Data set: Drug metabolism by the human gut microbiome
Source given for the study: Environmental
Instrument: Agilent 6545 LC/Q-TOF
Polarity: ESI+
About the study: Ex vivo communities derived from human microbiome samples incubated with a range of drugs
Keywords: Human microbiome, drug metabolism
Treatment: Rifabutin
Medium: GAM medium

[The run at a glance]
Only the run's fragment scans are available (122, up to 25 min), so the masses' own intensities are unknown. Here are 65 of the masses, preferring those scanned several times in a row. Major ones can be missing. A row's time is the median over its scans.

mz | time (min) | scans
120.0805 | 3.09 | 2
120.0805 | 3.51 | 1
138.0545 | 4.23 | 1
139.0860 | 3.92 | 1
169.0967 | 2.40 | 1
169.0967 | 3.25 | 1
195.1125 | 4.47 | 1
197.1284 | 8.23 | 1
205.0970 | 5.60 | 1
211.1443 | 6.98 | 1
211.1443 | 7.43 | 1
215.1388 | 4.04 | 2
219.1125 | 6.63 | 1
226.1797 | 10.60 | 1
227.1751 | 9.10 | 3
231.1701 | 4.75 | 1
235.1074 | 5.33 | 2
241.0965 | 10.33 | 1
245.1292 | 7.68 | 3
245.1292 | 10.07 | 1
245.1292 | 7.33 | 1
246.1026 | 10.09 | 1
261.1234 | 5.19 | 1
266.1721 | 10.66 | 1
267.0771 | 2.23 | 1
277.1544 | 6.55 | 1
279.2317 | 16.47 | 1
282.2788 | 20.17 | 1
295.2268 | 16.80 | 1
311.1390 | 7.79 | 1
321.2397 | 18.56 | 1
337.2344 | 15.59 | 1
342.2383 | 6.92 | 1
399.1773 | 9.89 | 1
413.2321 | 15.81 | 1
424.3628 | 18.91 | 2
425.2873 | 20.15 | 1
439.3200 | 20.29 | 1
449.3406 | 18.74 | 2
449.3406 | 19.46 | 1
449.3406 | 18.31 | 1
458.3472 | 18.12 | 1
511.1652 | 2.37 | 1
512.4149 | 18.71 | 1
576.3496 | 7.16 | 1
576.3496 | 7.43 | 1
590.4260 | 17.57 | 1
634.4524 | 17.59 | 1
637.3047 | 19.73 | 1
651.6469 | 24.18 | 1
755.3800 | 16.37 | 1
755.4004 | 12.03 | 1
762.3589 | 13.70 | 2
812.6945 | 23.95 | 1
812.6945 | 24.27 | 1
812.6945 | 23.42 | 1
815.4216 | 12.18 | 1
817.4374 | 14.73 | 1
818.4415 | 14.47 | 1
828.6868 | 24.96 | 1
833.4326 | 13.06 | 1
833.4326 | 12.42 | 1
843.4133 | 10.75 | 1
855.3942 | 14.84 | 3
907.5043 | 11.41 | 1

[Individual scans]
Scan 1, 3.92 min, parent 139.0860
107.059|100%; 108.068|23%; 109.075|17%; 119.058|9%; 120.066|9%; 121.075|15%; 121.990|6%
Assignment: Fragment formulas: 121.075 C7H9N2+, 109.075 C6H9N2+, 107.059 C6H7N2+. Ion C7H11N2O+, likely [M+H]+ of C7H10N2O; structure open. Confidence 0.98.
Structure candidates for C7H10N2O [M+H]+, most likely first:
  9% 2-(3-methylpyrazin-2-yl)ethanol, Cc1nccnc1CCO
  4% 4-(1H-imidazol-5-yl)but-3-en-1-ol, OCCC=Cc1cnc[nH]1
  4% 2-pyrazin-2-ylpropan-1-ol, CC(CO)c1cnccn1
  83% not listed

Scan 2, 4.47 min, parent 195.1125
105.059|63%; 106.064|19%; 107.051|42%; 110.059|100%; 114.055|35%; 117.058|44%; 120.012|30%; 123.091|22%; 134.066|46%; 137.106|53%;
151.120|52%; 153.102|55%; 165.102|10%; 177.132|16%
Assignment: Neutral losses: C2H2O to 153.102. Fragment formulas: 153.102 C8H13N2O+, 137.106 C8H13N2+, 110.059 C6H8NO+. Ion C10H15N2O2+, likely [M+H]+ of C10H14N2O2; structure open. Confidence 0.76.

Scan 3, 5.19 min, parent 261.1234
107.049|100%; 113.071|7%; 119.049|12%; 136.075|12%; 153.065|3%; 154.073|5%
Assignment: Fragment formulas: 136.075 C8H10NO+, 119.049 C8H7O+, 113.071 C5H9N2O+, 107.049 C7H7O+. Tentative: cyclo(tyrosyl-prolyl) (C14H16N2O3, [M+H]+), O=C1NC(Cc2ccc(O)cc2)C(=O)N2CCCC12, or a close isomer. Class: Carboxylic acids and derivatives.

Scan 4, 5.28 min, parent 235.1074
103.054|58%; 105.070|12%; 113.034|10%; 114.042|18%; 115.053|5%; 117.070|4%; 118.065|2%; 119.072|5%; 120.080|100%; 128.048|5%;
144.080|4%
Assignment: Assigned product ions: 120.080 C8H10N+, 103.054 C8H7+. Ion C12H15N2O3+, likely [M+H]+ of C12H14N2O3; structure open. Confidence 0.98. Class: Carboxylic acids and derivatives.
Structure candidates for C12H14N2O3 [M+H]+, most likely first:
  43% CYCLO(-PHE-SER), O=C1NC(Cc2ccccc2)C(=O)NC1CO
  6% 6-benzyl-3-hydroxy-3-methylpiperazine-2,5-dione, CC1(O)NC(=O)C(Cc2ccccc2)NC1=O
  3% NC(CO)C1=NC(Cc2ccccc2)C(=O)O1 (in silico)
  48% not listed

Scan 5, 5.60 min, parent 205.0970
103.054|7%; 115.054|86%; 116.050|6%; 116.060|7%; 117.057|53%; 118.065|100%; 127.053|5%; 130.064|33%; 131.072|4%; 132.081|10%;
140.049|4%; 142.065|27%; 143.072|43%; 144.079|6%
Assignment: The precursor loses C2H5NO2 (glycine) to 130.064. Marker ions: 130.064 indolylmethyl (quinolinium). [M+H]+, C11H12N2O2, NC(Cc1c[nH]c2ccccc12)C(=O)O, Tryptophan [level 2]. Belongs to Indoles and derivatives.

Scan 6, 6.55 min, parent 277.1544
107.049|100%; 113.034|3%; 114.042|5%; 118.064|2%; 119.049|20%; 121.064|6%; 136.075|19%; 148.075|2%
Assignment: Characteristic ions: 136.075 tyrosine immonium, 107.049 hydroxybenzyl. [M+H]+ of C15H20N2O3. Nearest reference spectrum Cyclo(Tyr-Leu), CC(C)CC1NC(=O)C(Cc2ccc(O)cc2)NC1=O; the fit is partial, so an isomer is as likely.

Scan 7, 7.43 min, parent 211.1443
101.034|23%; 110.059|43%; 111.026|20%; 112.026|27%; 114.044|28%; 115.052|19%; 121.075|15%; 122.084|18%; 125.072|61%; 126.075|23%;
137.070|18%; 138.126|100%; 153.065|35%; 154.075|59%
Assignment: Peaks explained: 153.065 C7H9N2O2+, 138.126 C9H16N+, 125.072 C6H9N2O+, 110.059 C6H8NO+. [M+H]+ of C11H18N2O2; a weak lead is Cyclo(proline-leucine), CC(C)CC1NC(=O)C2CCCN2C1=O or something close to it. Confidence 0.67.

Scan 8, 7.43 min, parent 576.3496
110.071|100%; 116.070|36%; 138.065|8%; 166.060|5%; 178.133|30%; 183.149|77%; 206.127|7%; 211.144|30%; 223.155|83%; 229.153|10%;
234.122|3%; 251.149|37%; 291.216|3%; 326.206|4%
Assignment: Assigned ions: 229.153 C11H21N2O3+, 211.144 C11H19N2O2+, 183.149 C10H19N2O+, 178.133 C10H16N3+, 116.070 C5H10NO2+, 110.071 C5H8N3+. Ion C28H46N7O6+, likely [M+H]+ of C28H45N7O6; structure open. Confidence 0.98. Class: Polypeptides.

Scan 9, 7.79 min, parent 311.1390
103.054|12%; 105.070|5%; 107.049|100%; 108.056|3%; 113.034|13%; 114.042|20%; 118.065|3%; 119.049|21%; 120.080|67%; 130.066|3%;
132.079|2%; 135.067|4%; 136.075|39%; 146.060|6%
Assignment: Assigned product ions: 120.080 C8H10N+, 107.049 C7H7O+. Likely cyclo(L-Tyr-Phe), O=C1NC(Cc2ccc(O)cc2)C(=O)NC1Cc1ccccc1 or a close isomer (C18H18N2O3, [M+H]+). Confidence 0.75. Class: Carboxylic acids and derivatives.

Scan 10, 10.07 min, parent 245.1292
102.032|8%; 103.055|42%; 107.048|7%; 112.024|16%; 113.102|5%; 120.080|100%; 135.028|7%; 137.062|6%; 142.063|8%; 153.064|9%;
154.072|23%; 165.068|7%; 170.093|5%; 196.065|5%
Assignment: Assigned product ions: 120.080 C8H10N+, 103.055 C8H7+. [M+H]+ of C14H16N2O2; a weak lead is cyclo(L-Phe-D-Pro), O=C1NC(Cc2ccccc2)C(=O)N2CCCC12 or something close to it. Confidence 0.54. Class: Carboxylic acids and derivatives.
Structure candidates for C14H16N2O2 [M+H]+, most likely first:
  42% cyclo(L-Phe-D-Pro), O=C1NC(Cc2ccccc2)C(=O)N2CCCC12
  58% not listed

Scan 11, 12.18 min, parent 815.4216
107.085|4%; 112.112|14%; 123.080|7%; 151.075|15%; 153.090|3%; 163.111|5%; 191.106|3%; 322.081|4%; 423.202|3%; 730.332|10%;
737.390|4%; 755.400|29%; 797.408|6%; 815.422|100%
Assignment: Neutral losses: H2O to 797.408, C2H4O2 to 755.400. Assigned ions: 755.400 C43H55N4O8+, 151.075 C9H11O2+. Ion C45H59N4O10+, likely [M+H]+ of C45H58N4O10; structure open. Confidence 0.89.
Structure candidates, most likely first:
  7% CC(=O)OC1C(C)CC=COC2(C)Oc3c(C)c(O)c4c(O)c(c5c(c4c3C2=O)=NC2(CCN(CC(C)C)CC2)N=5)NC(=O)C(C)=CCCC(C)C23OC(O2)(C1C)C3C as [M+H]+
  6% 27-O-demethylrifabutin, CC(=O)OC1C(C)C(O)C=COC2(C)Oc3c(C)c(O)c4c(O)c(c5c(c4c3C2=O)NC2(CCN(CC(C)C)CC2)N=5)=NC(=O)C(C)=CC=CC(C)C(O)C(C)C(O)C1C as [M+H-H2O]+
  5% CC(=O)OC1C(C)CC=COC2(C)Oc3c(C)c(O)c4c(O)c(c5c(c4c3C2=O)NC2(CCN(CC(C)C)CC2)N=5)=NC(=O)C(C)=CC=CC(C)C(O)C(C)C(=O)C1C as [M+H]+ (in silico)
  82% not listed

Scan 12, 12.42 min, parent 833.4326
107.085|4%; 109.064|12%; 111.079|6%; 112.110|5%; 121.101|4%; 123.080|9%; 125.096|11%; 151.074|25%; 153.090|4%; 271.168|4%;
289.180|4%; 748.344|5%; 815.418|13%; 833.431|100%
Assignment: Neutral losses: H2O to 815.418. Fragment formulas: 815.418 C45H59N4O10+, 151.074 C9H11O2+. [M+H]+ of C45H60N4O11; a weak lead is 27-O-demethylrifabutin, CC(=O)OC1C(C)C(O)C=COC2(C)Oc3c(C)c(O)c4c(O)c(c5c(c4c3C2=O)NC2(CCN(CC(C)C)CC2)N=5)=NC(=O)C(C)=CC=CC(C)C(O)C(C)C(O)C1C or something close to it. Confidence 0.52.
Structure candidates for C45H60N4O11 [M+H]+, most likely first:
  24% 27-O-demethylrifabutin, CC(=O)OC1C(C)C(O)C=COC2(C)Oc3c(C)c(O)c4c(O)c(c5c(c4c3C2=O)NC2(CCN(CC(C)C)CC2)N=5)=NC(=O)C(C)=CC=CC(C)C(O)C(C)C(O)C1C
  14% COC1C=COC2(C)Oc3c(C)c(O)c4c(O)c(c5c(c4c3C2=O)NC2(CCN(CC(C)C)CC2)N=5)=NC(=O)C(C)=CC=CC(C)C(O)C(C)C(O)C(C)C(OC(C)=O)C1
  7% COC1C=COC2(C)Oc3c(C)c(O)c4c(O)c(c5c(c4c3C2=O)=NC2(CCN(C(C)C)CC2)N=5)NC(=O)C(C)=CC=CC(C)C(O)C(C)C(O)C(C)C(OC(C)=O)C1C
  6% CCCN1CCC2(CC1)N=c1c3c(O)c4c(O)c(C)c5c(c4c1=N2)C(=O)C(C)(OC=CC(OC)C(C)C(OC(C)=O)C(C)C(O)C(C)C(O)C(C)C=CC=C(C)C(=O)N3)O5
  49% not listed

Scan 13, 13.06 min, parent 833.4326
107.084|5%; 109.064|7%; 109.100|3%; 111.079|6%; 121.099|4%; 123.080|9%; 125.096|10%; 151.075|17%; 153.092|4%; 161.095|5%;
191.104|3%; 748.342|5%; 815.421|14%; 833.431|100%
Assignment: Neutral losses: H2O to 815.421. Fragment formulas: 815.421 C45H59N4O10+, 151.075 C9H11O2+, 125.096 C8H13O+, 123.080 C8H11O+. [M+H]+ of C45H60N4O11; a weak lead is 27-O-demethylrifabutin, CC(=O)OC1C(C)C(O)C=COC2(C)Oc3c(C)c(O)c4c(O)c(c5c(c4c3C2=O)NC2(CCN(CC(C)C)CC2)N=5)=NC(=O)C(C)=CC=CC(C)C(O)C(C)C(O)C1C or something close to it. Confidence 0.52.
Structure candidates for C45H60N4O11 [M+H]+, most likely first:
  24% 27-O-demethylrifabutin, CC(=O)OC1C(C)C(O)C=COC2(C)Oc3c(C)c(O)c4c(O)c(c5c(c4c3C2=O)NC2(CCN(CC(C)C)CC2)N=5)=NC(=O)C(C)=CC=CC(C)C(O)C(C)C(O)C1C
  14% COC1C=COC2(C)Oc3c(C)c(O)c4c(O)c(c5c(c4c3C2=O)NC2(CCN(CC(C)C)CC2)N=5)=NC(=O)C(C)=CC=CC(C)C(O)C(C)C(O)C(C)C(OC(C)=O)C1
  7% COC1C=COC2(C)Oc3c(C)c(O)c4c(O)c(c5c(c4c3C2=O)=NC2(CCN(C(C)C)CC2)N=5)NC(=O)C(C)=CC=CC(C)C(O)C(C)C(O)C(C)C(OC(C)=O)C1C
  6% CCCN1CCC2(CC1)N=c1c3c(O)c4c(O)c(C)c5c(c4c1=N2)C(=O)C(C)(OC=CC(OC)C(C)C(OC(C)=O)C(C)C(O)C(C)C(O)C(C)C=CC=C(C)C(=O)N3)O5
  49% not listed

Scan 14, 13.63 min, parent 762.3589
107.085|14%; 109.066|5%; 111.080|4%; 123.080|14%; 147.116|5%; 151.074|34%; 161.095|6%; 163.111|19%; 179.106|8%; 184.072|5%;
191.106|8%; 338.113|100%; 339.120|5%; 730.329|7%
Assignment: Ion C41H52N3O11+, likely [M+H]+ of C41H51N3O11; structure open. Confidence 0.91.

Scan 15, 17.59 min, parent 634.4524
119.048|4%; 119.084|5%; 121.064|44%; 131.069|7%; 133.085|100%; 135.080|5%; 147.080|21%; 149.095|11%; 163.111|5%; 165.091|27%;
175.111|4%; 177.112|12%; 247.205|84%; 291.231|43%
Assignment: Assigned product ions: 247.205 C17H27O+, 133.085 C6H13O3+, 121.064 C8H9O+. Tentatively Nonoxynol-9, CCCCCCCCCc1ccc(OCCOCCOCCOCCOCCOCCOCCOCCOCCO)cc1 (C33H60O10, [M+NH4]+). Confidence 0.51. Class: Phenol ethers.
Structure candidates for C33H60O10 [M+NH4]+, most likely first:
  51% Nonoxynol-9, CCCCCCCCCc1ccc(OCCOCCOCCOCCOCCOCCOCCOCCOCCO)cc1
  7% CCC(C)CCC(CC)c1ccc(OCCOCCOCCOCCOCCOCCOCCOCCOCCO)cc1
  6% CCC(C)CC(C)(CC)c1ccc(OCCOCCOCCOCCOCCOCCOCCOCCOCCO)cc1
  5% CCCCCCC(C)(C)c1ccc(OCCOCCOCCOCCOCCOCCOCCOCCOCCO)cc1
  31% not listed

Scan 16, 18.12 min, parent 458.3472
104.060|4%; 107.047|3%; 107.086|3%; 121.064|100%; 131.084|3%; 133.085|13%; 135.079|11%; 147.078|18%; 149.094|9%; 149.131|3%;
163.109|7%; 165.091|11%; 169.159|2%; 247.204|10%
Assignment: Fragments: 247.204 C17H27O+, 165.091 C10H13O2+, 149.094 C10H13O+, 135.079 C9H11O+, 121.064 C8H9O+. Tentatively CCCCCCCCCc1ccc(OCCOCCOCCOCCOCCO)cc1 (C25H44O6, [M+NH4]+). Confidence 0.63.
Structure candidates for C25H44O6 [M+NH4]+, most likely first:
  63% CCCCCCCCCc1ccc(OCCOCCOCCOCCOCCO)cc1
  37% not listed

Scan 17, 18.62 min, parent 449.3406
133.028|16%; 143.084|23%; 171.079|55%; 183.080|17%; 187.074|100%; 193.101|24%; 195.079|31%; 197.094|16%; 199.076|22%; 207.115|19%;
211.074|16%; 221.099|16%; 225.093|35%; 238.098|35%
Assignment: Fragment formulas: 195.079 C14H11O+, 187.074 C12H11O2+, 171.079 C12H11O+. Ion C31H45O2+, likely [M+H]+ of C31H44O2; structure open. Confidence 0.74. Class: Prenol lipids.
Structure candidates, most likely first:
  9% Phytonadione epoxide, (E,2S,3R)-, CC(=CCC12OC1(C)C(=O)c1ccccc1C2=O)CCCC(C)CCCC(C)CCCC(C)C as [M+H-H2O]+
  6% CC(C=CCC(C)CCCC(C)CCCC(C)C)=CC=C1C(=O)c2ccccc2C(=O)C1C as [M+H]+ (in silico)
  3% C#CC(C)(CCCC(C)CCCC(C)CCCC(C)C)C1=C(C)C(=O)c2ccccc2C1=O as [M+H]+
  82% not listed

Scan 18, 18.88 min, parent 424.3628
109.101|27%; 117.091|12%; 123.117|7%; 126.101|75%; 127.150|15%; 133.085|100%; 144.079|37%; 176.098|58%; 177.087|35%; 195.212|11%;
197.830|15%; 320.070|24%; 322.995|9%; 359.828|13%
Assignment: [M+NH4]+ of C22H46O6; a weak lead is Laureth-5, CCCCCCCCCCCCOCCOCCOCCOCCOCCO or something close to it. Some main peaks are unassigned, so the spectrum may be mixed.

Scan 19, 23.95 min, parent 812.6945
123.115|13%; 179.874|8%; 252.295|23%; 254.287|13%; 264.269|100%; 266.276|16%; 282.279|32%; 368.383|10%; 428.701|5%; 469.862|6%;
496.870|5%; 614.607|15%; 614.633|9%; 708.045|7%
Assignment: hexosylceramide; HexCer 18:1;O2/24:0; C48H93NO8; [M+H]+.

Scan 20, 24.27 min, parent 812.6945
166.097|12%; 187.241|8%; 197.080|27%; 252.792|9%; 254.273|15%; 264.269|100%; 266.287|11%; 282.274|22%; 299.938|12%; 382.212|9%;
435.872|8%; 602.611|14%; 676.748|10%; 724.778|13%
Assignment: Peaks explained: 264.269 C18H34N+, 197.080 C10H13O4+. Lipid: HexCer 18:1;O2/24:0 (C48H93NO8, [M+H]+).

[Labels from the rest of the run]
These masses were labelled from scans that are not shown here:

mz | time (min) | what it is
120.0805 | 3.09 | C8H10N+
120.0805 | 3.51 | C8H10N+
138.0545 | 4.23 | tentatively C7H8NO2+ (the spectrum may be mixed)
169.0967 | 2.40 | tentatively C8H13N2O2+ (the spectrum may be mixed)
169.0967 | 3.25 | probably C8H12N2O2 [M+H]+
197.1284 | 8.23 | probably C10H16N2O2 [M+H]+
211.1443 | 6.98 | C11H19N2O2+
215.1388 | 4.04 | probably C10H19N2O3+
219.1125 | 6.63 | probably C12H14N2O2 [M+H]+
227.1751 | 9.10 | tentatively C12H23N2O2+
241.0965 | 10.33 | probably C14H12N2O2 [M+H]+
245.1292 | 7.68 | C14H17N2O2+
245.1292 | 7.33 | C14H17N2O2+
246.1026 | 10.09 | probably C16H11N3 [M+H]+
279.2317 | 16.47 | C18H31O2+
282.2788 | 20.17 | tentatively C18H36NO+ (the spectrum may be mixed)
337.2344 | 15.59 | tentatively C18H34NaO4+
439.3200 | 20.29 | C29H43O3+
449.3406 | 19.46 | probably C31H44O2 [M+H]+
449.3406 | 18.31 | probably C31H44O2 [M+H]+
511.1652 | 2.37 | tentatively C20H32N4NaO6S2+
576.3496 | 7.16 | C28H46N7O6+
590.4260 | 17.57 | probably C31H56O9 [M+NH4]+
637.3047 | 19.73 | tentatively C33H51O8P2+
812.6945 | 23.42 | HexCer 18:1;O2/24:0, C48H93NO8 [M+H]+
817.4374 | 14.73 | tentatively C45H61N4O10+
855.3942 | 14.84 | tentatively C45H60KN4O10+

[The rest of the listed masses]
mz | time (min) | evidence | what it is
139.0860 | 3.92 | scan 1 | probably C7H10N2O [M+H]+
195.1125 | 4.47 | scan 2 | probably C10H14N2O2 [M+H]+
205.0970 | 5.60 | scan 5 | putatively Tryptophan, C11H12N2O2 [M+H]+
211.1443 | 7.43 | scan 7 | tentatively Cyclo(proline-leucine) or an isomer, C11H18N2O2 [M+H]+
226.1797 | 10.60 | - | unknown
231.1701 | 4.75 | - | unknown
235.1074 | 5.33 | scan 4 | probably C12H14N2O3 [M+H]+
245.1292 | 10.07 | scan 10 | tentatively cyclo(L-Phe-D-Pro) or an isomer, C14H16N2O2 [M+H]+
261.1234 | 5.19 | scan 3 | tentatively cyclo(tyrosyl-prolyl) or an isomer, C14H16N2O3 [M+H]+
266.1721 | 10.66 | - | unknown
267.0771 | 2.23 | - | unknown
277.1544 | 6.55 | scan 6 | tentatively Cyclo(Tyr-Leu) or an isomer, C15H20N2O3 [M+H]+
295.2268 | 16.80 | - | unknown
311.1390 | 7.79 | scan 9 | likely cyclo(L-Tyr-Phe) or an isomer, C18H18N2O3 [M+H]+
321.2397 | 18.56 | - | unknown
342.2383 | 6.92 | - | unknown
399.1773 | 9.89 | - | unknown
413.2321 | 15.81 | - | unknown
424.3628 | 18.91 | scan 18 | tentatively Laureth-5 or an isomer, C22H46O6 [M+NH4]+ (the spectrum may be mixed), usually a lab contaminant
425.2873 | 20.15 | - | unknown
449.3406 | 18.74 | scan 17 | probably C31H44O2 [M+H]+
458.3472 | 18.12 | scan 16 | tentatively CCCCCCCCCc1ccc(OCCOCCOCCOCCOCCO)cc1, C25H44O6 [M+NH4]+, usually a lab contaminant
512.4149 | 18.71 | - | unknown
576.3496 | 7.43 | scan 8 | probably C28H45N7O6 [M+H]+
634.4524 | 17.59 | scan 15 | tentatively Nonoxynol-9, C33H60O10 [M+NH4]+, usually a lab contaminant
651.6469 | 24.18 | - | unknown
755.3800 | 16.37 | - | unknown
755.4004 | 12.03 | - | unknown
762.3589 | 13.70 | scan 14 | probably C41H51N3O11 [M+H]+
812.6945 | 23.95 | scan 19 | HexCer 18:1;O2/24:0, C48H93NO8 [M+H]+
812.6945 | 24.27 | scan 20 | HexCer 18:1;O2/24:0, C48H93NO8 [M+H]+
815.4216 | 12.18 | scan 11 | probably C45H58N4O10 [M+H]+
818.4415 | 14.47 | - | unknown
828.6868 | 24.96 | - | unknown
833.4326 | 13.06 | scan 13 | tentatively 27-O-demethylrifabutin or an isomer, C45H60N4O11 [M+H]+
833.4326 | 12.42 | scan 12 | tentatively 27-O-demethylrifabutin or an isomer, C45H60N4O11 [M+H]+
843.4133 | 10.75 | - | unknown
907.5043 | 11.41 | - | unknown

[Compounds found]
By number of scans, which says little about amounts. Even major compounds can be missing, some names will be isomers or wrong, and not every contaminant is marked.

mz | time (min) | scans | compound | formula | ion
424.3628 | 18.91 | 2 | tentatively Laureth-5 or an isomer (the spectrum may be mixed), usually a lab contaminant | C22H46O6 | [M+NH4]+
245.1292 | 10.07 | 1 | tentatively cyclo(L-Phe-D-Pro) or an isomer | C14H16N2O2 | [M+H]+
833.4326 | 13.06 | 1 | tentatively 27-O-demethylrifabutin or an isomer | C45H60N4O11 | [M+H]+
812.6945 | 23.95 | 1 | HexCer 18:1;O2/24:0 | C48H93NO8 | [M+H]+
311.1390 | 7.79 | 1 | likely cyclo(L-Tyr-Phe) or an isomer | C18H18N2O3 | [M+H]+
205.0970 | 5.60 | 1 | putatively Tryptophan | C11H12N2O2 | [M+H]+
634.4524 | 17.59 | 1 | tentatively Nonoxynol-9, usually a lab contaminant | C33H60O10 | [M+NH4]+
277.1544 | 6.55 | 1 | tentatively Cyclo(Tyr-Leu) or an isomer | C15H20N2O3 | [M+H]+
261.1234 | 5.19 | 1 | tentatively cyclo(tyrosyl-prolyl) or an isomer | C14H16N2O3 | [M+H]+
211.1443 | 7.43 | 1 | tentatively Cyclo(proline-leucine) or an isomer | C11H18N2O2 | [M+H]+
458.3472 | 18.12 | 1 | tentatively CCCCCCCCCc1ccc(OCCOCCOCCOCCOCCO)cc1, usually a lab contaminant | C25H44O6 | [M+NH4]+